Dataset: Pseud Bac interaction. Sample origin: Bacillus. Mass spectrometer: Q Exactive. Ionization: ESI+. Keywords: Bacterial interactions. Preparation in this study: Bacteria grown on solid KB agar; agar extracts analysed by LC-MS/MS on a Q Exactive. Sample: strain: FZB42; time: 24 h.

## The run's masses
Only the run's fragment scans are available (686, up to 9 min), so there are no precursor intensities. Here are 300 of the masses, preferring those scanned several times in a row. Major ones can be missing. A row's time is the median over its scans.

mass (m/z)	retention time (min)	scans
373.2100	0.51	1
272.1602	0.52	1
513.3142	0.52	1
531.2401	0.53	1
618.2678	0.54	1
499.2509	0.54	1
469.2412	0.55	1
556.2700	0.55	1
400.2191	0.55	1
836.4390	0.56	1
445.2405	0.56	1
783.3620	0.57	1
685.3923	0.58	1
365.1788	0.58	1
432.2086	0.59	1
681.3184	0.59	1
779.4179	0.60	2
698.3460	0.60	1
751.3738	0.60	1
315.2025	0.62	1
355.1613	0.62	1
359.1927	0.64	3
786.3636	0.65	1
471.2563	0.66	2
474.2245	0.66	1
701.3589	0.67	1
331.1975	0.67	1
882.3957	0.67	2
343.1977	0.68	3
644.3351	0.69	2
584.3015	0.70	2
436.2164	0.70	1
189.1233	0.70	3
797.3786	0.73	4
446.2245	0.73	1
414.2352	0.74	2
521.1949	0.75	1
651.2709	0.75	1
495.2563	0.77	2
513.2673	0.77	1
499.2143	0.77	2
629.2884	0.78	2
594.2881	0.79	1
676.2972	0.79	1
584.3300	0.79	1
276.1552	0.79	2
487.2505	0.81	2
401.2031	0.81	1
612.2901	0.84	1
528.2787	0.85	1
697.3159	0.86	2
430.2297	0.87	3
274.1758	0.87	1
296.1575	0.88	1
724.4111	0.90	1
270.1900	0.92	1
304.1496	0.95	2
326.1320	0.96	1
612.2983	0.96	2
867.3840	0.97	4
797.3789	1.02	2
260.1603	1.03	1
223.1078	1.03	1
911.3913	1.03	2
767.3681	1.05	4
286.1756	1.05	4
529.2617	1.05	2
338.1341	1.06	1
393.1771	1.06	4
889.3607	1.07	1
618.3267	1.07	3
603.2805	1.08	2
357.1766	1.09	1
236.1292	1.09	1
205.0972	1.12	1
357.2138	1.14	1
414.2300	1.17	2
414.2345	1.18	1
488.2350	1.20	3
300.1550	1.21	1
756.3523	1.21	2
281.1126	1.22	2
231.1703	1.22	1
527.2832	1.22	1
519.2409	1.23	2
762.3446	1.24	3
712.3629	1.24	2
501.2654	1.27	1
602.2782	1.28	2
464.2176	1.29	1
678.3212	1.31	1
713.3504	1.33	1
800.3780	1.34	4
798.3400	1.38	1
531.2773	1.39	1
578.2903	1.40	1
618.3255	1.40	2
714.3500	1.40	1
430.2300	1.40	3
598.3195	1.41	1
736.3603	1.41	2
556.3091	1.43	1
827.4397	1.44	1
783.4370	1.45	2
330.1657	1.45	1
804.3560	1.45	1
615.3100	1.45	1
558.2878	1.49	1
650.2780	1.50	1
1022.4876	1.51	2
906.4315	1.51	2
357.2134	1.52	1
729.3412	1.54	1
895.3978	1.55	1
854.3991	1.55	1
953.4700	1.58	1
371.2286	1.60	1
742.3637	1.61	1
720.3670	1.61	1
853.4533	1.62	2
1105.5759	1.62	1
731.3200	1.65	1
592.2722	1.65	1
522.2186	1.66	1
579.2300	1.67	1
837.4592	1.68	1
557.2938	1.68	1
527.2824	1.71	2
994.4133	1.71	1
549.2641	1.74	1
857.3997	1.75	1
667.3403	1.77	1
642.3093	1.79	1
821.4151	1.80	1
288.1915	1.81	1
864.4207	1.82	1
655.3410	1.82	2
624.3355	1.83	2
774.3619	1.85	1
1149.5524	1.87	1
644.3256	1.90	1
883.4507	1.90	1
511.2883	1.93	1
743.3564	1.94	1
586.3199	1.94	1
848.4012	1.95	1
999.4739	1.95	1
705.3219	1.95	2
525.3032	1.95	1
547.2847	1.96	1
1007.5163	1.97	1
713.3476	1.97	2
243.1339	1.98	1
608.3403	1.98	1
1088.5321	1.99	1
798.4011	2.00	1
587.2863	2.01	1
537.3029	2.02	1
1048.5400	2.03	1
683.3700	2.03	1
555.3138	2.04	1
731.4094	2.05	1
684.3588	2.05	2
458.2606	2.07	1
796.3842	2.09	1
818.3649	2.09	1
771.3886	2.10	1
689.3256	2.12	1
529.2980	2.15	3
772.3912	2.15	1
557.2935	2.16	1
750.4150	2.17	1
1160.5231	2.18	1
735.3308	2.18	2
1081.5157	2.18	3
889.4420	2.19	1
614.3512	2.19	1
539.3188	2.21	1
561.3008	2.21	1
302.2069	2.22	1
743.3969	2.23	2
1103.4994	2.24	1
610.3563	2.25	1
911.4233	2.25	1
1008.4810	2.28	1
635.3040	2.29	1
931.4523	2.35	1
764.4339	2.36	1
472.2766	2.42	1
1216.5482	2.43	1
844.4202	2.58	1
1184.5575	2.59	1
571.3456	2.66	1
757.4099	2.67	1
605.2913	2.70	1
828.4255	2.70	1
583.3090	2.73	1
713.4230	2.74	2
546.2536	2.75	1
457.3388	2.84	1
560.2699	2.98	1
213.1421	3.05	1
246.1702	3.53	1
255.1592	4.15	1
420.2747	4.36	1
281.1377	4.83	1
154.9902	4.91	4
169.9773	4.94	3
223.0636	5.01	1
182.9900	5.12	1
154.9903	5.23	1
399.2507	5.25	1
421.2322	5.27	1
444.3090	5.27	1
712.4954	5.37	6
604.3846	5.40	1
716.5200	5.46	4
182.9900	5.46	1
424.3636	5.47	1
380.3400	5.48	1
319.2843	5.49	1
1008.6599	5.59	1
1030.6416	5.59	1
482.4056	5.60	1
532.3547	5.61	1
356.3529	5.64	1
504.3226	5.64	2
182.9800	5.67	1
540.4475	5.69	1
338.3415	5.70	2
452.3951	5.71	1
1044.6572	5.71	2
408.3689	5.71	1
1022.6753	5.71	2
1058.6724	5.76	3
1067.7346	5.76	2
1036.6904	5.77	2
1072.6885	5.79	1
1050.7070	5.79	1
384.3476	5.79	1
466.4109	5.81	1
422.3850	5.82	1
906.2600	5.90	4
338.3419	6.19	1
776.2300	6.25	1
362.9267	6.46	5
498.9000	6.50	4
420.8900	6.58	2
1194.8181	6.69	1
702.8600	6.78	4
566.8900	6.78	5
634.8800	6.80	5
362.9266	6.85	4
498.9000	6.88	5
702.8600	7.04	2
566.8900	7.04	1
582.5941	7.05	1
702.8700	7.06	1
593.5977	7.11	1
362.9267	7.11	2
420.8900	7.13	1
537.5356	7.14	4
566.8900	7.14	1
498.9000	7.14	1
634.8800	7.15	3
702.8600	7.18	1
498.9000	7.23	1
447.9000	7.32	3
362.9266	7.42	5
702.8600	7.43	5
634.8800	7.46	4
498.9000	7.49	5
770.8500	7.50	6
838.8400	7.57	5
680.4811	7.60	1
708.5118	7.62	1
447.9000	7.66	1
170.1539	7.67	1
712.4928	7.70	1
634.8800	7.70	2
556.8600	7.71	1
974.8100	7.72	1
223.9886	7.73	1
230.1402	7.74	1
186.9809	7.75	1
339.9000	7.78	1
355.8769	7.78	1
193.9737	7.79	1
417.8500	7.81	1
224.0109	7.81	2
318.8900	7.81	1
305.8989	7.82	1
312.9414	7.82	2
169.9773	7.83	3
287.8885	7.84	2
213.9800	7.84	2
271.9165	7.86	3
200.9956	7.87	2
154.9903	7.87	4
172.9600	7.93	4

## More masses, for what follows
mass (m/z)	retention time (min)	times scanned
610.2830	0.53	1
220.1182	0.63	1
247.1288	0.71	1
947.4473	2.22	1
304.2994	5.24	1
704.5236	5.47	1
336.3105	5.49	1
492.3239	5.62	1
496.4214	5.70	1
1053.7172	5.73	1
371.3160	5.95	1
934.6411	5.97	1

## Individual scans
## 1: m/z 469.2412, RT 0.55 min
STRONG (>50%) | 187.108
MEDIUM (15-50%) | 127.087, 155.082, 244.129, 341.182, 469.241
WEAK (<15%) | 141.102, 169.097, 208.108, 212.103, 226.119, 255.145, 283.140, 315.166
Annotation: Tentatively CC(NC(=O)C1CCCN1C(=O)CNC(=O)C(C)NC(=O)C1CCCN1C(=O)CN)C(=O)O or a related isomer (C20H32N6O7, [M+H]+). Confidence 0.65.
Assigned peaks:
- 187.108 C8H15N2O3+
- 208.108 C10H14N3O2+
- 212.103 C9H14N3O3+
- 226.119 C10H16N3O3+
- 244.129 C10H18N3O4+
- 283.140 C12H19N4O4+
- 341.182 C15H25N4O5+
- 469.241 C20H33N6O7+ precursor

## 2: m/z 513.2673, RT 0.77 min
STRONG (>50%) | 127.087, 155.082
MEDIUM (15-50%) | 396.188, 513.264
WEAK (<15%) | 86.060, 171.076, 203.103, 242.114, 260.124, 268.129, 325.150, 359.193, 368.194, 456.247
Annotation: Tentatively CC(C)C(NC(=O)C1CCCN1C(=O)CN)C(=O)NCC(=O)N1CCCC1C(=O)NC(CO)C(=O)O or a related isomer (C22H36N6O8, [M+H]+). Confidence 0.69.
Assigned peaks:
- 86.060 C4H8NO+
- 171.076 C7H11N2O3+
- 203.103 C8H15N2O4+
- 242.114 C10H16N3O4+
- 260.124 C10H18N3O5+
- 268.129 C12H18N3O4+
- 325.150 C14H21N4O5+
- 359.193 C15H27N4O6+
- 368.194 C16H26N5O5+
- 396.188 C17H26N5O6+
- 513.264 C22H37N6O8+ precursor

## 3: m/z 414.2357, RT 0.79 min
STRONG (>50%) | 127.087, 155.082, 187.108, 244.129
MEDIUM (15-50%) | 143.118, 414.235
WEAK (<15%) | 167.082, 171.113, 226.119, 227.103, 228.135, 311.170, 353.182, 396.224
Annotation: [M+H]+ of C18H31N5O6; probably CC(N)C(=O)NC(C(=O)NCC(=O)N1CCCC1C(=O)NC(C)C(=O)O)C(C)C or a near isomer. Confidence 0.73. Class: Polypeptides.
Assigned peaks:
- 143.118 C7H15N2O+
- 167.082 C8H11N2O2+
- 171.113 C8H15N2O2+
- 187.108 C8H15N2O3+
- 226.119 C10H16N3O3+
- 227.103 C10H15N2O4+
- 244.129 C10H18N3O4+
- 353.182 C16H25N4O5+ (loss of C2H7NO)
- 396.224 C18H30N5O5+ (loss of H2O)
- 414.235 C18H32N5O6+ precursor

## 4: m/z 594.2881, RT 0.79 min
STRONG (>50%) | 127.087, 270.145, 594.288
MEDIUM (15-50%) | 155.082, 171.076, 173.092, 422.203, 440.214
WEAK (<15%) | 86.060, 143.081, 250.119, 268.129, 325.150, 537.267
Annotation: Tentatively NCC(=O)N1CCCC1C(=O)N1CC(O)CC1C(=O)NCC(=O)N1CCCC1C(=O)N1CC(O)CC1C(=O)NCC=O or a related isomer (C26H39N7O9, [M+H]+). Confidence 0.51.
Assigned peaks:
- 86.060 C4H8NO+
- 143.081 C6H11N2O2+
- 171.076 C7H11N2O3+
- 173.092 C7H13N2O3+
- 250.119 C12H16N3O3+
- 268.129 C12H18N3O4+
- 270.145 C12H20N3O4+
- 422.203 C19H28N5O6+
- 440.214 C19H30N5O7+
- 537.267 C24H37N6O8+ (loss of C2H3NO)
- 594.288 C26H40N7O9+ precursor

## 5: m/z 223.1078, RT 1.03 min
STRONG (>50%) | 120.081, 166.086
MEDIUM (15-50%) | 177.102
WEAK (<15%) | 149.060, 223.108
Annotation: [M+H]+, C11H14N2O3, NCC(=O)NC(Cc1ccccc1)C(=O)O, Glycyl-L-phenylalanine [level 2].
Assigned peaks:
- 120.081 C8H10N+ phenylalanine immonium
- 149.060 C9H9O2+ (loss of C2H6N2O)
- 166.086 C9H12NO2+ (loss of C2H3NO)
- 177.102 C10H13N2O+ (loss of CH2O2)
- 223.108 C11H15N2O3+ precursor

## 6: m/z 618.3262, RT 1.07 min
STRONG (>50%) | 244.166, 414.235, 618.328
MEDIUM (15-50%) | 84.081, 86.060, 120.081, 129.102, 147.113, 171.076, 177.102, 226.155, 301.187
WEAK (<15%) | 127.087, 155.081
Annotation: [M+H]+ of C29H43N7O8; probably NCCCCC(NC(=O)C1CCCN1C(=O)CNC(=O)C1CC(O)CN1C(=O)C(Cc1ccccc1)NC(=O)CN)C(=O)O or a near isomer. Confidence 0.75.
Assigned peaks:
- 84.081 C5H10N+
- 86.060 C4H8NO+
- 120.081 C8H10N+
- 129.102 C6H13N2O+
- 147.113 C6H15N2O2+
- 171.076 C7H11N2O3+
- 177.102 C10H13N2O+
- 226.155 C11H20N3O2+
- 244.166 C11H22N3O3+
- 301.187 C13H25N4O4+
- 414.235 C18H32N5O6+
- 618.328 C29H44N7O8+ precursor

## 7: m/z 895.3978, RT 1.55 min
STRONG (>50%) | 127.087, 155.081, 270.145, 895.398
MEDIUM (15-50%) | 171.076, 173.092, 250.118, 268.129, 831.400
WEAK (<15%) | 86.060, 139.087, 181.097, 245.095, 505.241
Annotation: Tentatively CSCCC(NC(=O)C1CCCN1C(=O)CNC(=O)C1CC(O)CN1C(=O)C1CCCN1C(=O)CNC(=O)C1CC(O)CN1C(=O)C1CCCN1C(=O)CN)C(=O)NCC(=O)O or a related isomer (C38H58N10O13S, [M+H]+). Confidence 0.52.
Assigned peaks:
- 86.060 C4H8NO+
- 139.087 C7H11N2O+
- 171.076 C7H11N2O3+
- 173.092 C7H13N2O3+
- 895.398 C38H59N10O13S+ precursor

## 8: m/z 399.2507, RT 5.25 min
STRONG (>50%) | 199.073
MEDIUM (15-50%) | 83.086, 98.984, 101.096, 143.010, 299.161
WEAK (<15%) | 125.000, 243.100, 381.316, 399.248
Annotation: Neutral formula C18H39O7P ([M+H]+); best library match Tri(butoxyethyl)phosphate, SMILES CCCCOCCOP(=O)(OCCOCCCC)OCCOCCCC.
Assigned peaks:
- 83.086 C6H11+
- 98.984 H4O4P+
- 101.096 C6H13O+
- 125.000 C2H6O4P+
- 143.010 C2H8O5P+
- 199.073 C6H16O5P+
- 243.100 C8H20O6P+
- 299.161 C12H28O6P+
- 399.248 C18H40O7P+ precursor

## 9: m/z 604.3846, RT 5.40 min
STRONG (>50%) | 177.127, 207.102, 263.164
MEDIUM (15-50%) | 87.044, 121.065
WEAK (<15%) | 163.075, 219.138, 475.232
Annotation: Likely Cc1cc(CCC(=O)OCCOCCOCCOC(=O)CCc2cc(C)c(O)c(C(C)(C)C)c2)cc(C(C)(C)C)c1O (C34H50O8, [M+NH4]+). Confidence 0.85.
Candidates for C34H50O8 [M+NH4]+, with the chance of each:
- Cc1cc(CCC(=O)OCCOCCOCCOC(=O)CCc2cc(C)c(O)c(C(C)(C)C)c2)cc(C(C)(C)C)c1O: 0.85
- none of these: 0.15
Assigned peaks:
- 87.044 C4H7O2+
- 121.065 C8H9O+
- 163.075 C10H11O2+
- 177.127 C12H17O+
- 207.102 C12H15O3+
- 219.138 C14H19O2+
- 263.164 C16H23O3+

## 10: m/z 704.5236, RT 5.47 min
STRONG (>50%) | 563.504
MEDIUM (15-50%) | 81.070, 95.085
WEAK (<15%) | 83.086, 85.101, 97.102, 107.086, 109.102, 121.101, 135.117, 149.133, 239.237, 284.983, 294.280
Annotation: Lipid: PE 33:1 (C38H74NO8P, [M+H]+).
Assigned peaks:
- 81.070 C6H9+
- 83.086 C6H11+
- 85.101 C6H13+
- 95.085 C7H11+
- 109.102 C8H13+
- 121.101 C9H13+
- 135.117 C10H15+
- 563.504 C36H67O4+

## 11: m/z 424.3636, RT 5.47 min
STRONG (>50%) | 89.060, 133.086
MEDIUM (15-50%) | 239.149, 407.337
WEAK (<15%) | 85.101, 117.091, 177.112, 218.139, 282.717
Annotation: [M+NH4]+ of C22H46O6; probably Laureth-5, CCCCCCCCCCCCOCCOCCOCCOCCOCCO or a near isomer. Confidence 0.81.
Assigned peaks:
- 85.101 C6H13+
- 239.149 C10H23O6+
- 407.337 C22H47O6+ (loss of NH3)

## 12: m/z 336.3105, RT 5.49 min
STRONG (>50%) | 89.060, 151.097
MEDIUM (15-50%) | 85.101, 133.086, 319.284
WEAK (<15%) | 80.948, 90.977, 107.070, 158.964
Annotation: [M+NH4]+ of C18H38O4; probably Triethylene Glycol Monododecyl Ether, CCCCCCCCCCCCOCCOCCOCCO or a near isomer. Confidence 0.72.
Assigned peaks:
- 85.101 C6H13+
- 107.070 C4H11O3+
- 151.097 C6H15O4+
- 319.284 C18H39O4+ (loss of NH3)

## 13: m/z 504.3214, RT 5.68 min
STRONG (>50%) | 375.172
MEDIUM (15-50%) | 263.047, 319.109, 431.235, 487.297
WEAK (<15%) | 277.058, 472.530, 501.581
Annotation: Tentatively CC(C)(C)c1cc2c(c(C(C)(C)C)c1)OP(=O)(O)Oc1c(cc(C(C)(C)C)cc1C(C)(C)C)C2 (C29H43O4P, [M+NH4]+). Confidence 0.63.
Candidates for C29H43O4P [M+NH4]+, with the chance of each:
- CC(C)(C)c1cc2c(c(C(C)(C)C)c1)OP(=O)(O)Oc1c(cc(C(C)(C)C)cc1C(C)(C)C)C2: 0.63
- none of these: 0.37
Assigned peaks:
- 263.047 C13H12O4P+
- 319.109 C17H20O4P+
- 375.172 C21H28O4P+
- 431.235 C25H36O4P+ (loss of C4H11N)
- 487.297 C29H44O4P+ (loss of NH3)

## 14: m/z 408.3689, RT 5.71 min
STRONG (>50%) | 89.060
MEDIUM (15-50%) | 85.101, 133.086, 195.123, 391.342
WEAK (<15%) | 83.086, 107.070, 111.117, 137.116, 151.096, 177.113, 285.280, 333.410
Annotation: Tentatively 2-[2-[2-(2-tetradecoxyethoxy)ethoxy]ethoxy]ethanol, CCCCCCCCCCCCCCOCCOCCOCCOCCO or a related isomer (C22H46O5, [M+NH4]+). Confidence 0.68. Class: Organooxygen compounds.
Assigned peaks:
- 85.101 C6H13+
- 151.096 C6H15O4+
- 195.123 C8H19O5+
- 391.342 C22H47O5+ (loss of NH3)

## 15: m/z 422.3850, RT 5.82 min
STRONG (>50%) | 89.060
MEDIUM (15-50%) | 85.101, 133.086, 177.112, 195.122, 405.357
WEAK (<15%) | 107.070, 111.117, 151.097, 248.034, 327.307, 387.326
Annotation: Tentatively 2-[2-[2-(2-pentadecoxyethoxy)ethoxy]ethoxy]ethanol, CCCCCCCCCCCCCCCOCCOCCOCCOCCO or a related isomer (C23H48O5, [M+NH4]+). Confidence 0.51.
Assigned peaks:
- 85.101 C6H13+
- 195.122 C8H19O5+
- 405.357 C23H49O5+ (loss of NH3)

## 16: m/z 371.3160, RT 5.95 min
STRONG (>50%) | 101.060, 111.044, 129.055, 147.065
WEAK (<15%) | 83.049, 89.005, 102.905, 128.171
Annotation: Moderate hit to Di(2-ethylhexyl) adipate, CCCCC(CC)COC(=O)CCCCC(=O)OCC(CC)CCCC; C22H42O4 as [M+H]+. The formula is firmer than the structure.
Assigned peaks:
- 83.049 C5H7O+
- 101.060 C5H9O2+
- 111.044 C6H7O2+
- 129.055 C6H9O3+
- 147.065 C6H11O4+

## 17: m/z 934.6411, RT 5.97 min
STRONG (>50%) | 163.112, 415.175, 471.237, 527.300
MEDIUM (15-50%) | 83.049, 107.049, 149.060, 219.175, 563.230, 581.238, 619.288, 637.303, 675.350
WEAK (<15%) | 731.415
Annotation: Likely CC(C)(C)c1cc(CCC(=O)OCC(CO)(COC(=O)CCc2cc(C(C)(C)C)c(O)c(C(C)(C)C)c2)COC(=O)CCc2cc(C(C)(C)C)c(O)c(C(C)(C)C)c2)cc(C(C)(C)C)c1O (C56H84O10, [M+NH4]+). Confidence 0.74.
Candidates for C56H84O10 [M+NH4]+, with the chance of each:
- CC(C)(C)c1cc(CCC(=O)OCC(CO)(COC(=O)CCc2cc(C(C)(C)C)c(O)c(C(C)(C)C)c2)COC(=O)CCc2cc(C(C)(C)C)c(O)c(C(C)(C)C)c2)cc(C(C)(C)C)c1O: 0.74
- none of these: 0.26
Assigned peaks:
- 83.049 C5H7O+
- 107.049 C7H7O+ hydroxybenzyl
- 149.060 C9H9O2+
- 163.112 C11H15O+
- 219.175 C15H23O+
- 415.175 C23H27O7+
- 471.237 C27H35O7+
- 527.300 C31H43O7+
- 581.238 C32H37O10+
- 637.303 C36H45O10+

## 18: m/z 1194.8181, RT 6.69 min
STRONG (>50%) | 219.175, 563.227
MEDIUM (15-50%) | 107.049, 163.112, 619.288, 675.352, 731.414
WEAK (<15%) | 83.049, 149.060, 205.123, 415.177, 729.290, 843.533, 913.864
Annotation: Likely Antioxidant 1010, CC(C)(C)c1cc(CCC(=O)OCC(COC(=O)CCc2cc(C(C)(C)C)c(O)c(C(C)(C)C)c2)(COC(=O)CCc2cc(C(C)(C)C)c(O)c(C(C)(C)C)c2)COC(=O)CCc2cc(C(C)(C)C)c(O)c(C(C)(C)C)c2)cc(C(C)(C)C)c1O (C73H108O12, [M+NH4]+). Confidence 0.85.
Candidates for C73H108O12 [M+NH4]+, with the chance of each:
- Antioxidant 1010, CC(C)(C)c1cc(CCC(=O)OCC(COC(=O)CCc2cc(C(C)(C)C)c(O)c(C(C)(C)C)c2)(COC(=O)CCc2cc(C(C)(C)C)c(O)c(C(C)(C)C)c2)COC(=O)CCc2cc(C(C)(C)C)c(O)c(C(C)(C)C)c2)cc(C(C)(C)C)c1O: 0.85
- none of these: 0.15
Assigned peaks:
- 83.049 C5H7O+
- 107.049 C7H7O+ hydroxybenzyl
- 149.060 C9H9O2+
- 163.112 C11H15O+
- 205.123 C13H17O2+
- 219.175 C15H23O+
- 415.177 C23H27O7+
- 675.352 C40H51O9+
- 729.290 C41H45O12+
- 731.414 C44H59O9+

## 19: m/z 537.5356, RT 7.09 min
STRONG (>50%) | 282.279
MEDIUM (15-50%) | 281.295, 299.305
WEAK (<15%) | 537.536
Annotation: [M+H]+ of C34H68N2O2; probably N-[2-(hexadecanoylamino)ethyl]hexadecanamide, CCCCCCCCCCCCCCCC(=O)NCCNC(=O)CCCCCCCCCCCCCCC or a near isomer. Confidence 0.73. Class: Fatty Acyls.
Assigned peaks:
- 281.295 C18H37N2+
- 282.279 C18H36NO+
- 299.305 C18H39N2O+
- 537.536 C34H69N2O2+ precursor

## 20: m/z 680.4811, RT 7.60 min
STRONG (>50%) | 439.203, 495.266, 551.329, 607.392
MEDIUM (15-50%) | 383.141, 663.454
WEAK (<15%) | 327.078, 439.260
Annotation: Likely Tris(2,4-di-tert-butylphenyl)phosphate, CC(C)(C)c1ccc(OP(=O)(Oc2ccc(C(C)(C)C)cc2C(C)(C)C)Oc2ccc(C(C)(C)C)cc2C(C)(C)C)c(C(C)(C)C)c1 (C42H63O4P, [M+NH4]+). Confidence 0.71.
Candidates for C42H63O4P [M+NH4]+, with the chance of each:
- Tris(2,4-di-tert-butylphenyl)phosphate, CC(C)(C)c1ccc(OP(=O)(Oc2ccc(C(C)(C)C)cc2C(C)(C)C)Oc2ccc(C(C)(C)C)cc2C(C)(C)C)c(C(C)(C)C)c1: 0.71
- none of these: 0.29
Assigned peaks:
- 327.078 C18H16O4P+
- 383.141 C22H24O4P+
- 439.203 C26H32O4P+
- 495.266 C30H40O4P+
- 551.329 C34H48O4P+
- 607.392 C38H56O4P+ (loss of C4H11N)
- 663.454 C42H64O4P+ (loss of NH3)

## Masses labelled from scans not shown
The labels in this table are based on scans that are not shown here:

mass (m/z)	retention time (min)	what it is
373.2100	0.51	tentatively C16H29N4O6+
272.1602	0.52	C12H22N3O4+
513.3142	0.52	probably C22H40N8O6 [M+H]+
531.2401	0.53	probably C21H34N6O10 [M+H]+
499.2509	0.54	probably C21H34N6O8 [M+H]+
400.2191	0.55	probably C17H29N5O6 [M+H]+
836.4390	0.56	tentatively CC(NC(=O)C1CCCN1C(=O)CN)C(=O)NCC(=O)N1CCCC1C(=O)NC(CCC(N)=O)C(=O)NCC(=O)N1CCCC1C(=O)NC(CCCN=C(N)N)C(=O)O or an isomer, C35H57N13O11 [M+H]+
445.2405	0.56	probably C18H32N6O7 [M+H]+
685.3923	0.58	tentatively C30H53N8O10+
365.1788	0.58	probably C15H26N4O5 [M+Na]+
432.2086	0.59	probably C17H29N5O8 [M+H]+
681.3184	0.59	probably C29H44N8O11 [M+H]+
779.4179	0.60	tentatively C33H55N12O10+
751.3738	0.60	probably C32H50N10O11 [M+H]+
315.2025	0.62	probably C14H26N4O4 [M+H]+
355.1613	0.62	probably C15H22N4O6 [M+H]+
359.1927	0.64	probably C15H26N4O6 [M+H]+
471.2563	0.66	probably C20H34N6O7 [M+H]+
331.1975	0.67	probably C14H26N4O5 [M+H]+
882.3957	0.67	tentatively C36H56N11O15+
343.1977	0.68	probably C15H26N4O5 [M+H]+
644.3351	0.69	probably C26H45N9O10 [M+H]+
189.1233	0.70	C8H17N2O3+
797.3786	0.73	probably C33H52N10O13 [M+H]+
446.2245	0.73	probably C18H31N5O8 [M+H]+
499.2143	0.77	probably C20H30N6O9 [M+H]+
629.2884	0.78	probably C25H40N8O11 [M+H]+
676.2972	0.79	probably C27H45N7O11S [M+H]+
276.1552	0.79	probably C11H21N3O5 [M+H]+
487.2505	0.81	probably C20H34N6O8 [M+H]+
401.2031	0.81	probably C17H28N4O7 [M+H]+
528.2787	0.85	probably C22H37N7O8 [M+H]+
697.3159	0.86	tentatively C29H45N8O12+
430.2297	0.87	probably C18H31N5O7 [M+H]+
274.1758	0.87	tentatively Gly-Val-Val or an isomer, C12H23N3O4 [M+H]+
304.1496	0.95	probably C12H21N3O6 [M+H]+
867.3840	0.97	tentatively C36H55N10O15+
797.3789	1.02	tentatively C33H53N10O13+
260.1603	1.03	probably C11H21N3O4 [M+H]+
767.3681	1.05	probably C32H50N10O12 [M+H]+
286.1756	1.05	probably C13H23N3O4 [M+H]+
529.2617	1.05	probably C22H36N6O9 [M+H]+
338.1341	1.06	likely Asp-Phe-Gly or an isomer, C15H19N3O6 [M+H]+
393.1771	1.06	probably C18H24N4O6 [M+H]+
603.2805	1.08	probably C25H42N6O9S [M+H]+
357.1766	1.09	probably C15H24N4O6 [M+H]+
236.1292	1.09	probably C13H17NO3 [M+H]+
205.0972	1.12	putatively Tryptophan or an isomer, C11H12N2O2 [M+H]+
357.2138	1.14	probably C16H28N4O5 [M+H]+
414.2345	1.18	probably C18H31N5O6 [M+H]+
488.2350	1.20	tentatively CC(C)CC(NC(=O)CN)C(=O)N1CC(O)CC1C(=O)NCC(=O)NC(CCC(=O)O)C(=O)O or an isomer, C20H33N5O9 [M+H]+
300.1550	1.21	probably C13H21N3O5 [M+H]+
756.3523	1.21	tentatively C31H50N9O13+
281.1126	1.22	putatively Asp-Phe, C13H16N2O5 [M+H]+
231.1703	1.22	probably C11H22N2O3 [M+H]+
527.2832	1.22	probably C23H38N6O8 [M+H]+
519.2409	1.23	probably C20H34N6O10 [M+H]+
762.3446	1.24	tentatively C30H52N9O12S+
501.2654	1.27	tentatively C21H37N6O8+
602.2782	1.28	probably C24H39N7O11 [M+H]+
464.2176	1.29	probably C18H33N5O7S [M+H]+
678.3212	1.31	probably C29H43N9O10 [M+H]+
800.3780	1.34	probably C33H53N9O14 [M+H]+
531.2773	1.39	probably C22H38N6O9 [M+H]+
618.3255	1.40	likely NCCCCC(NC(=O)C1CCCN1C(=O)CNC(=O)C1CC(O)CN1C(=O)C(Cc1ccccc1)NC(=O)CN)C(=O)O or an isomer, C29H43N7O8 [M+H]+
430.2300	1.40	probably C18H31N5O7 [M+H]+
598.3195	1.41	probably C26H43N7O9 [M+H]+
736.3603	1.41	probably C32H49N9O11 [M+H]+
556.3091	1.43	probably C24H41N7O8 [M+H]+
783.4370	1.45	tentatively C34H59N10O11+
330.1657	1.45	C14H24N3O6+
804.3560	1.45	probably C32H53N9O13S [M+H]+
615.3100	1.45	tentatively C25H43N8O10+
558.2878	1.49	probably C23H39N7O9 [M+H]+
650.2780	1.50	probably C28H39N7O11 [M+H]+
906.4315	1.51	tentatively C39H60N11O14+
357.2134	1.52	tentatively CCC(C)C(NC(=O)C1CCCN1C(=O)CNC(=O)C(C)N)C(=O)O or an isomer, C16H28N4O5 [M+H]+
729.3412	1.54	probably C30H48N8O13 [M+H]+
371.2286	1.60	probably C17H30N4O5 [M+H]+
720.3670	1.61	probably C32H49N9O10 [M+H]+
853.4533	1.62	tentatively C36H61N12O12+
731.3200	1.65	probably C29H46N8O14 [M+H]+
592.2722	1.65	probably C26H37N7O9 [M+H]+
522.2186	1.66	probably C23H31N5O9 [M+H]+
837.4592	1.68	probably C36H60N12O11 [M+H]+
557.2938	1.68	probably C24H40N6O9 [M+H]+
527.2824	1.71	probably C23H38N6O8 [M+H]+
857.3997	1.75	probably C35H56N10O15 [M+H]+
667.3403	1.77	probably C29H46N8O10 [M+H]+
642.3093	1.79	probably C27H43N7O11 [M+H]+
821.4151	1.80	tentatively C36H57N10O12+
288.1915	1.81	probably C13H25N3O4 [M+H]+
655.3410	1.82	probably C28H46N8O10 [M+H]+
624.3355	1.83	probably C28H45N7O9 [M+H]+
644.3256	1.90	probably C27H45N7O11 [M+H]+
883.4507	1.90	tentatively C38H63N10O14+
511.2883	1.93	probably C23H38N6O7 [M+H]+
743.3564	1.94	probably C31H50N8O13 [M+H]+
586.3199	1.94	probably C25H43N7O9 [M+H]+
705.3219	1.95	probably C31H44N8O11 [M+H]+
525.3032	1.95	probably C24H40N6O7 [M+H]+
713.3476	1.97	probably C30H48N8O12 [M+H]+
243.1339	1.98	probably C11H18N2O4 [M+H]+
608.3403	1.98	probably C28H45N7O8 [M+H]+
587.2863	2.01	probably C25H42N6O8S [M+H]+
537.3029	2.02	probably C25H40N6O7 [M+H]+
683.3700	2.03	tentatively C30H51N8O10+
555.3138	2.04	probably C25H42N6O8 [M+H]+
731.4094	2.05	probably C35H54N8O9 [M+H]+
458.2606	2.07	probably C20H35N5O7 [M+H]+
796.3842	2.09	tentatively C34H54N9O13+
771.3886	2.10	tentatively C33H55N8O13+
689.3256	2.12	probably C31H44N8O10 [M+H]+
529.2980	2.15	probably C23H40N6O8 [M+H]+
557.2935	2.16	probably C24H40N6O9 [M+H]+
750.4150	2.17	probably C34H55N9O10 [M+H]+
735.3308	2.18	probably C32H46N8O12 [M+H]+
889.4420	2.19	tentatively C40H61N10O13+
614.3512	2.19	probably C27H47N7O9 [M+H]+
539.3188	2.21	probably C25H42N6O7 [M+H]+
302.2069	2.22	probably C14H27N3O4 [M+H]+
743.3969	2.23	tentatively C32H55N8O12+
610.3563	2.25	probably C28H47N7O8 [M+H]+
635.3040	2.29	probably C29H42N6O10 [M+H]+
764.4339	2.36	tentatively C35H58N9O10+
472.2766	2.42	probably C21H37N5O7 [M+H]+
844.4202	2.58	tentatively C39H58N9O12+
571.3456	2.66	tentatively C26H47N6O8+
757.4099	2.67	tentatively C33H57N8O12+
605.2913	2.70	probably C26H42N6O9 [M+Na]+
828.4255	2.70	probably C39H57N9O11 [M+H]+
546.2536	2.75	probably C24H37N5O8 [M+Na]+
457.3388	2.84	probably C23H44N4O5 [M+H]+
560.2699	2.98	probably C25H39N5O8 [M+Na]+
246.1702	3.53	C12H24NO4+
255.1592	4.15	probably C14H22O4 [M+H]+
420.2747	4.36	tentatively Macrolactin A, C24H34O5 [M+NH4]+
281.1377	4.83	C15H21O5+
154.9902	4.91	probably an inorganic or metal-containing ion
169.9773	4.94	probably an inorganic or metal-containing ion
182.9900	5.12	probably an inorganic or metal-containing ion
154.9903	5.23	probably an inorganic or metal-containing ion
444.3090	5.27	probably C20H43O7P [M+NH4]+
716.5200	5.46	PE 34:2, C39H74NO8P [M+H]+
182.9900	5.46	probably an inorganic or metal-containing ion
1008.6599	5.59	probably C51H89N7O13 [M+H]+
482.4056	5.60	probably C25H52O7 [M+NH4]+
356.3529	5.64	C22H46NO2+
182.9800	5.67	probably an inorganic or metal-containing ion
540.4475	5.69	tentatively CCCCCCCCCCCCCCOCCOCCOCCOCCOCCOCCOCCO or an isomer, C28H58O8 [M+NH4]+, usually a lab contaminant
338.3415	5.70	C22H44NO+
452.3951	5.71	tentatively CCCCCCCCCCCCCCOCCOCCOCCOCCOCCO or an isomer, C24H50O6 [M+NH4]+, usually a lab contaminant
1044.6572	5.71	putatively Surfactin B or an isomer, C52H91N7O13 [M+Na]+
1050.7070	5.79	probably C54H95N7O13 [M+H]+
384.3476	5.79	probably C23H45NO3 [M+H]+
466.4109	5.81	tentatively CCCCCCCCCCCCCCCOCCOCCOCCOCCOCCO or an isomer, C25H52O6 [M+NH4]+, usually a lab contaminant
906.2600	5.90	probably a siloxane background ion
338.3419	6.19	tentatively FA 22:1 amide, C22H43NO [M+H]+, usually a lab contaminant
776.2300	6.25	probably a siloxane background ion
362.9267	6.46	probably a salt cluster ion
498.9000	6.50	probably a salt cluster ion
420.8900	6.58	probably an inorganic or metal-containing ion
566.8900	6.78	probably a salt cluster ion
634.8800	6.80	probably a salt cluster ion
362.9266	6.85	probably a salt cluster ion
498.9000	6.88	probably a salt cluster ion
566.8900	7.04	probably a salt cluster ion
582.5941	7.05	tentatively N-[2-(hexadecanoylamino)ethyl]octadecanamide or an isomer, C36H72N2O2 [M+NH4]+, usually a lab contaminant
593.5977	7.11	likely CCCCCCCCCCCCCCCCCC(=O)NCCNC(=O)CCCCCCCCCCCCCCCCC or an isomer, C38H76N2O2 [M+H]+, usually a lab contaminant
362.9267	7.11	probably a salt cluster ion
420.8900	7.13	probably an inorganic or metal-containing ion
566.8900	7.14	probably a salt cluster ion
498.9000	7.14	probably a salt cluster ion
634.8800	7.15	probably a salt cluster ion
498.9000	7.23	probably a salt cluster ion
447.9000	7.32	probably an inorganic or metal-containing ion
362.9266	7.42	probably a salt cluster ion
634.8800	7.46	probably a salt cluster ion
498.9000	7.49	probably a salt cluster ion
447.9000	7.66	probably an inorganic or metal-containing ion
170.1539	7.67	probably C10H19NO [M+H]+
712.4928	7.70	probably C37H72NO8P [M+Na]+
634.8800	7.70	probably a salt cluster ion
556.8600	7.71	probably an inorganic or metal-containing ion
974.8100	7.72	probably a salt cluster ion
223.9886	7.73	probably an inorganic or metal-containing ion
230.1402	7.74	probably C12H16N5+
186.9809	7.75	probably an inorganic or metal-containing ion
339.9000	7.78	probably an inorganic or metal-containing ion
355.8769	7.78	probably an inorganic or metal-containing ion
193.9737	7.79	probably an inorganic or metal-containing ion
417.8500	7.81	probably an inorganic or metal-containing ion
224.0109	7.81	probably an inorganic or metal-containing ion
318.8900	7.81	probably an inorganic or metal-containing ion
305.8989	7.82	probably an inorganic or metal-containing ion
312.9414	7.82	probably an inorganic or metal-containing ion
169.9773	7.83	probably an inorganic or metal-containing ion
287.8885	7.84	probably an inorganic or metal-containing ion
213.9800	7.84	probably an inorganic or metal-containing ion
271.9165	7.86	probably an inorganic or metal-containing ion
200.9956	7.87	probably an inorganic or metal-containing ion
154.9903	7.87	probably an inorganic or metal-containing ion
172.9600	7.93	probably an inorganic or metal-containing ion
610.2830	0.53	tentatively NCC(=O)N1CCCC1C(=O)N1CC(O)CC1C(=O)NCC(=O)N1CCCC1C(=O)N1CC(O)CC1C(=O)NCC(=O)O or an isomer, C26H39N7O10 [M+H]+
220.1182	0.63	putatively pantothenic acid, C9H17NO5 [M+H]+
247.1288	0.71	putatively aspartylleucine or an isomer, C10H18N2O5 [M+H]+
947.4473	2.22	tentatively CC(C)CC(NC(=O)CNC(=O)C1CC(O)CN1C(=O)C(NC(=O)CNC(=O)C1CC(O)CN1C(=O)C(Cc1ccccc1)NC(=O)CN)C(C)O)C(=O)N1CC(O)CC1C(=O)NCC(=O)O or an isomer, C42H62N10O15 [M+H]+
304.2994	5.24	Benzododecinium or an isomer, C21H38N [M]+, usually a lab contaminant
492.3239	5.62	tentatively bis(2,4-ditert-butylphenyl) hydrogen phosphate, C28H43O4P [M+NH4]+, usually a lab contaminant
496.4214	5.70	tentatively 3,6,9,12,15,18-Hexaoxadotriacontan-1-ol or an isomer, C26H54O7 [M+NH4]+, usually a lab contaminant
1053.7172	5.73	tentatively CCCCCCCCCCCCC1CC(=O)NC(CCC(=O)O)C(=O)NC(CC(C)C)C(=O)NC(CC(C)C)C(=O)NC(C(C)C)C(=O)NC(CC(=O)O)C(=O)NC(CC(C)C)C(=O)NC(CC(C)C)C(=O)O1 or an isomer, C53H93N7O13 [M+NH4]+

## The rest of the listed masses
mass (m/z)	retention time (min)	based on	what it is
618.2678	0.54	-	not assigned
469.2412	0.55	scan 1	tentatively CC(NC(=O)C1CCCN1C(=O)CNC(=O)C(C)NC(=O)C1CCCN1C(=O)CN)C(=O)O or an isomer, C20H32N6O7 [M+H]+
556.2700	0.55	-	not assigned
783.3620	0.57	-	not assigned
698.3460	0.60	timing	probably [M+NH4]+ of the molecule that gives 681.3184 (C29H44N8O11)
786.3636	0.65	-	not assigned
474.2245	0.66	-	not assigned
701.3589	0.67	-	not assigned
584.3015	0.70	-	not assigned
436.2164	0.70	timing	probably [M+Na]+ of the molecule that gives 414.2352 (C18H31N5O6)
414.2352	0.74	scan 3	likely CC(N)C(=O)NC(C(=O)NCC(=O)N1CCCC1C(=O)NC(C)C(=O)O)C(C)C or an isomer, C18H31N5O6 [M+H]+
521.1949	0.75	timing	probably [M+Na]+ of the molecule that gives 499.2143 (C20H30N6O9)
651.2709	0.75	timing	probably [M+Na]+ of the molecule that gives 629.2884 (C25H40N8O11)
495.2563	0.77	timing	probably [M+H-H2O]+ of the molecule that gives 513.2673 (C22H36N6O8)
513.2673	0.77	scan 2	tentatively CC(C)C(NC(=O)C1CCCN1C(=O)CN)C(=O)NCC(=O)N1CCCC1C(=O)NC(CO)C(=O)O or an isomer, C22H36N6O8 [M+H]+
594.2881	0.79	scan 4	tentatively NCC(=O)N1CCCC1C(=O)N1CC(O)CC1C(=O)NCC(=O)N1CCCC1C(=O)N1CC(O)CC1C(=O)NCC=O or an isomer, C26H39N7O9 [M+H]+
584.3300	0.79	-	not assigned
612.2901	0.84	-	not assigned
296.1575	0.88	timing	probably [M+Na]+ of the molecule that gives 274.1758 (tentatively Gly-Val-Val or an isomer)
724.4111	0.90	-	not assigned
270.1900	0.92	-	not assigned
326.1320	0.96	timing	probably [M+Na]+ of the molecule that gives 304.1496 (C12H21N3O6)
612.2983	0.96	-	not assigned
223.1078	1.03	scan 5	putatively Glycyl-L-phenylalanine, C11H14N2O3 [M+H]+
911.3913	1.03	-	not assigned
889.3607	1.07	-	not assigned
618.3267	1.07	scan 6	likely NCCCCC(NC(=O)C1CCCN1C(=O)CNC(=O)C1CC(O)CN1C(=O)C(Cc1ccccc1)NC(=O)CN)C(=O)O or an isomer, C29H43N7O8 [M+H]+
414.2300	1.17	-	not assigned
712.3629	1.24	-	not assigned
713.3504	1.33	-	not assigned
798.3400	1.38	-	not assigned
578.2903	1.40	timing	probably [M+Na]+ of the molecule that gives 556.3091 (C24H41N7O8)
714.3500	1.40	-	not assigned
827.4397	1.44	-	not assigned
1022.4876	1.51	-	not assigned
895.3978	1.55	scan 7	tentatively CSCCC(NC(=O)C1CCCN1C(=O)CNC(=O)C1CC(O)CN1C(=O)C1CCCN1C(=O)CNC(=O)C1CC(O)CN1C(=O)C1CCCN1C(=O)CN)C(=O)NCC(=O)O or an isomer, C38H58N10O13S [M+H]+
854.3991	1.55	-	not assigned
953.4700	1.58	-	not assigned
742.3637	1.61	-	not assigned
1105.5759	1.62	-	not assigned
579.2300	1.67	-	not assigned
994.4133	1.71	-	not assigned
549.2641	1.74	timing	probably [M+Na]+ of the molecule that gives 527.2824 (C23H38N6O8)
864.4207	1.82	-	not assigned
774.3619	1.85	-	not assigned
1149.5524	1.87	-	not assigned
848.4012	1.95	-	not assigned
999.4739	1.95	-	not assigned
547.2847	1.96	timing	probably [M+Na]+ of the molecule that gives 525.3032 (C24H40N6O7)
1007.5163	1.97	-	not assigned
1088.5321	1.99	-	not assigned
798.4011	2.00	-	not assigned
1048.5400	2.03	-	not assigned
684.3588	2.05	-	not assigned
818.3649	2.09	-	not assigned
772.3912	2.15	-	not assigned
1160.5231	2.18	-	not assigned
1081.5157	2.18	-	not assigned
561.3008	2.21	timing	probably [M+Na]+ of the molecule that gives 539.3188 (C25H42N6O7)
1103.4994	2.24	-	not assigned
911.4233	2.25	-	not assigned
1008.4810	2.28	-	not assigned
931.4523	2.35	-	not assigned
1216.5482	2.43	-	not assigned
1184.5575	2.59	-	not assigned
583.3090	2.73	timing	probably [M+H]+ of the molecule that gives 605.2913 (C26H42N6O9)
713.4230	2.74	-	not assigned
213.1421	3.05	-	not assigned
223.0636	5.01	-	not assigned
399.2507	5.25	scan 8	putatively Tri(butoxyethyl)phosphate, C18H39O7P [M+H]+, usually a lab contaminant
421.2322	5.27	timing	probably [M+Na]+ of the molecule that gives 399.2507 (putatively Tri(butoxyethyl)phosphate), usually a lab contaminant
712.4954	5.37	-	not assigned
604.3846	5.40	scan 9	likely Cc1cc(CCC(=O)OCCOCCOCCOC(=O)CCc2cc(C)c(O)c(C(C)(C)C)c2)cc(C(C)(C)C)c1O, C34H50O8 [M+NH4]+, usually a lab contaminant
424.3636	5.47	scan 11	likely Laureth-5 or an isomer, C22H46O6 [M+NH4]+, usually a lab contaminant
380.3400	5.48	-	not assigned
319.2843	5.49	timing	probably [M+H]+ of the molecule that gives 336.3105 (likely Triethylene Glycol Monododecyl Ether or an isomer), usually a lab contaminant
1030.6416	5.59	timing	probably [M+Na]+ of the molecule that gives 1008.6599 (C51H89N7O13)
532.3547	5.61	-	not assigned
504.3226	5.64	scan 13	tentatively CC(C)(C)c1cc2c(c(C(C)(C)C)c1)OP(=O)(O)Oc1c(cc(C(C)(C)C)cc1C(C)(C)C)C2, C29H43O4P [M+NH4]+, usually a lab contaminant
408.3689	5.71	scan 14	tentatively 2-[2-[2-(2-tetradecoxyethoxy)ethoxy]ethoxy]ethanol or an isomer, C22H46O5 [M+NH4]+, usually a lab contaminant
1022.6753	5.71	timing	probably [M+H]+ of the molecule that gives 1044.6572 (putatively Surfactin B or an isomer)
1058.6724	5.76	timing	probably [M+Na]+ of the molecule that gives 1053.7172 (C53H93N7O13)
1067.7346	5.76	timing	probably [M+NH4]+ of the molecule that gives 1050.7070 (C54H95N7O13)
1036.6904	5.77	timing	probably [M+H]+ of the molecule that gives 1053.7172 (C53H93N7O13)
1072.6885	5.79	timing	probably [M+Na]+ of the molecule that gives 1050.7070 (C54H95N7O13)
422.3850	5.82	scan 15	tentatively 2-[2-[2-(2-pentadecoxyethoxy)ethoxy]ethoxy]ethanol or an isomer, C23H48O5 [M+NH4]+, usually a lab contaminant
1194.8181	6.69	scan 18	likely Antioxidant 1010, C73H108O12 [M+NH4]+, usually a lab contaminant
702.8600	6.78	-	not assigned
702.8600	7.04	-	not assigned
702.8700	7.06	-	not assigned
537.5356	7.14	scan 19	likely N-[2-(hexadecanoylamino)ethyl]hexadecanamide or an isomer, C34H68N2O2 [M+H]+, usually a lab contaminant
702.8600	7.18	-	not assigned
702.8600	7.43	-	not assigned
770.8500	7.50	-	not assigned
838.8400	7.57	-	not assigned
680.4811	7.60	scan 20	likely Tris(2,4-di-tert-butylphenyl)phosphate, C42H63O4P [M+NH4]+, usually a lab contaminant
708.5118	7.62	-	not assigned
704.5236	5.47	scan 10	PE 33:1, C38H74NO8P [M+H]+
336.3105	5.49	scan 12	likely Triethylene Glycol Monododecyl Ether or an isomer, C18H38O4 [M+NH4]+, usually a lab contaminant
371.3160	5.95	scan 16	tentatively Di(2-ethylhexyl) adipate or an isomer, C22H42O4 [M+H]+, usually a lab contaminant
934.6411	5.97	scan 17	likely CC(C)(C)c1cc(CCC(=O)OCC(CO)(COC(=O)CCc2cc(C(C)(C)C)c(O)c(C(C)(C)C)c2)COC(=O)CCc2cc(C(C)(C)C)c(O)c(C(C)(C)C)c2)cc(C(C)(C)C)c1O, C56H84O10 [M+NH4]+, usually a lab contaminant

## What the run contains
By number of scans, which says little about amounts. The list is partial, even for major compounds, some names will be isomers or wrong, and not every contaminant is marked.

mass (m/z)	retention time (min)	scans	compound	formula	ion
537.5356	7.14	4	likely N-[2-(hexadecanoylamino)ethyl]hexadecanamide or an isomer, usually a lab contaminant	C34H68N2O2	[M+H]+
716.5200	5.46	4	PE 34:2	C39H74NO8P	[M+H]+
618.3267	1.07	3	likely NCCCCC(NC(=O)C1CCCN1C(=O)CNC(=O)C1CC(O)CN1C(=O)C(Cc1ccccc1)NC(=O)CN)C(=O)O or an isomer	C29H43N7O8	[M+H]+
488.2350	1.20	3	tentatively CC(C)CC(NC(=O)CN)C(=O)N1CC(O)CC1C(=O)NCC(=O)NC(CCC(=O)O)C(=O)O or an isomer	C20H33N5O9	[M+H]+
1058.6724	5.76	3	tentatively CCCCCCCCCCCCC1CC(=O)NC(CCC(=O)O)C(=O)NC(CC(C)C)C(=O)NC(CC(C)C)C(=O)NC(C(C)C)C(=O)NC(CC(=O)O)C(=O)NC(CC(C)C)C(=O)NC(CC(C)C)C(=O)O1 or an isomer	C53H93N7O13	probably [M+Na]+
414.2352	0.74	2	likely CC(N)C(=O)NC(C(=O)NCC(=O)N1CCCC1C(=O)NC(C)C(=O)O)C(C)C or an isomer	C18H31N5O6	[M+H]+
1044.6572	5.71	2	putatively Surfactin B or an isomer	C52H91N7O13	[M+Na]+
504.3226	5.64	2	tentatively CC(C)(C)c1cc2c(c(C(C)(C)C)c1)OP(=O)(O)Oc1c(cc(C(C)(C)C)cc1C(C)(C)C)C2, usually a lab contaminant	C29H43O4P	[M+NH4]+
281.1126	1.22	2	putatively Asp-Phe	C13H16N2O5	[M+H]+
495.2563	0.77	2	tentatively CC(C)C(NC(=O)C1CCCN1C(=O)CN)C(=O)NCC(=O)N1CCCC1C(=O)NC(CO)C(=O)O or an isomer	C22H36N6O8	probably [M+H-H2O]+
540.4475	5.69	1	tentatively CCCCCCCCCCCCCCOCCOCCOCCOCCOCCOCCOCCO or an isomer, usually a lab contaminant	C28H58O8	[M+NH4]+
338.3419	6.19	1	tentatively FA 22:1 amide, usually a lab contaminant	C22H43NO	[M+H]+
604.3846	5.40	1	likely Cc1cc(CCC(=O)OCCOCCOCCOC(=O)CCc2cc(C)c(O)c(C(C)(C)C)c2)cc(C(C)(C)C)c1O, usually a lab contaminant	C34H50O8	[M+NH4]+
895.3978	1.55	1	tentatively CSCCC(NC(=O)C1CCCN1C(=O)CNC(=O)C1CC(O)CN1C(=O)C1CCCN1C(=O)CNC(=O)C1CC(O)CN1C(=O)C1CCCN1C(=O)CN)C(=O)NCC(=O)O or an isomer	C38H58N10O13S	[M+H]+
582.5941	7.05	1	tentatively N-[2-(hexadecanoylamino)ethyl]octadecanamide or an isomer, usually a lab contaminant	C36H72N2O2	[M+NH4]+
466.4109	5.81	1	tentatively CCCCCCCCCCCCCCCOCCOCCOCCOCCOCCO or an isomer, usually a lab contaminant	C25H52O6	[M+NH4]+
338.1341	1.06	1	likely Asp-Phe-Gly or an isomer	C15H19N3O6	[M+H]+
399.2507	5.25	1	putatively Tri(butoxyethyl)phosphate, usually a lab contaminant	C18H39O7P	[M+H]+
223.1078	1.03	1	putatively Glycyl-L-phenylalanine	C11H14N2O3	[M+H]+
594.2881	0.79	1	tentatively NCC(=O)N1CCCC1C(=O)N1CC(O)CC1C(=O)NCC(=O)N1CCCC1C(=O)N1CC(O)CC1C(=O)NCC=O or an isomer	C26H39N7O9	[M+H]+
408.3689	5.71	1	tentatively 2-[2-[2-(2-tetradecoxyethoxy)ethoxy]ethoxy]ethanol or an isomer, usually a lab contaminant	C22H46O5	[M+NH4]+
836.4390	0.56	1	tentatively CC(NC(=O)C1CCCN1C(=O)CN)C(=O)NCC(=O)N1CCCC1C(=O)NC(CCC(N)=O)C(=O)NCC(=O)N1CCCC1C(=O)NC(CCCN=C(N)N)C(=O)O or an isomer	C35H57N13O11	[M+H]+
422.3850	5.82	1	tentatively 2-[2-[2-(2-pentadecoxyethoxy)ethoxy]ethoxy]ethanol or an isomer, usually a lab contaminant	C23H48O5	[M+NH4]+
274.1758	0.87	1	tentatively Gly-Val-Val or an isomer	C12H23N3O4	[M+H]+
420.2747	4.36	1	tentatively Macrolactin A	C24H34O5	[M+NH4]+
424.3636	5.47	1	likely Laureth-5 or an isomer, usually a lab contaminant	C22H46O6	[M+NH4]+
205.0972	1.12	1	putatively Tryptophan or an isomer	C11H12N2O2	[M+H]+
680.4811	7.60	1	likely Tris(2,4-di-tert-butylphenyl)phosphate, usually a lab contaminant	C42H63O4P	[M+NH4]+
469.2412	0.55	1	tentatively CC(NC(=O)C1CCCN1C(=O)CNC(=O)C(C)NC(=O)C1CCCN1C(=O)CN)C(=O)O or an isomer	C20H32N6O7	[M+H]+
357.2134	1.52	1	tentatively CCC(C)C(NC(=O)C1CCCN1C(=O)CNC(=O)C(C)N)C(=O)O or an isomer	C16H28N4O5	[M+H]+
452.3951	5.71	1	tentatively CCCCCCCCCCCCCCOCCOCCOCCOCCOCCO or an isomer, usually a lab contaminant	C24H50O6	[M+NH4]+
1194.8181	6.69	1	likely Antioxidant 1010, usually a lab contaminant	C73H108O12	[M+NH4]+
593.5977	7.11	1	likely CCCCCCCCCCCCCCCCCC(=O)NCCNC(=O)CCCCCCCCCCCCCCCCC or an isomer, usually a lab contaminant	C38H76N2O2	[M+H]+
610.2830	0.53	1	tentatively NCC(=O)N1CCCC1C(=O)N1CC(O)CC1C(=O)NCC(=O)N1CCCC1C(=O)N1CC(O)CC1C(=O)NCC(=O)O or an isomer	C26H39N7O10	[M+H]+
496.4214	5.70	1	tentatively 3,6,9,12,15,18-Hexaoxadotriacontan-1-ol or an isomer, usually a lab contaminant	C26H54O7	[M+NH4]+
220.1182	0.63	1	putatively pantothenic acid	C9H17NO5	[M+H]+
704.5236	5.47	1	PE 33:1	C38H74NO8P	[M+H]+
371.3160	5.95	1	tentatively Di(2-ethylhexyl) adipate or an isomer, usually a lab contaminant	C22H42O4	[M+H]+
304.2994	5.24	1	Benzododecinium or an isomer, usually a lab contaminant	C21H38N	[M]+
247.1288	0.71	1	putatively aspartylleucine or an isomer	C10H18N2O5	[M+H]+
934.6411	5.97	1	likely CC(C)(C)c1cc(CCC(=O)OCC(CO)(COC(=O)CCc2cc(C(C)(C)C)c(O)c(C(C)(C)C)c2)COC(=O)CCc2cc(C(C)(C)C)c(O)c(C(C)(C)C)c2)cc(C(C)(C)C)c1O, usually a lab contaminant	C56H84O10	[M+NH4]+
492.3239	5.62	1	tentatively bis(2,4-ditert-butylphenyl) hydrogen phosphate, usually a lab contaminant	C28H43O4P	[M+NH4]+
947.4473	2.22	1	tentatively CC(C)CC(NC(=O)CNC(=O)C1CC(O)CN1C(=O)C(NC(=O)CNC(=O)C1CC(O)CN1C(=O)C(Cc1ccccc1)NC(=O)CN)C(C)O)C(=O)N1CC(O)CC1C(=O)NCC(=O)O or an isomer	C42H62N10O15	[M+H]+
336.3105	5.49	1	likely Triethylene Glycol Monododecyl Ether or an isomer, usually a lab contaminant	C18H38O4	[M+NH4]+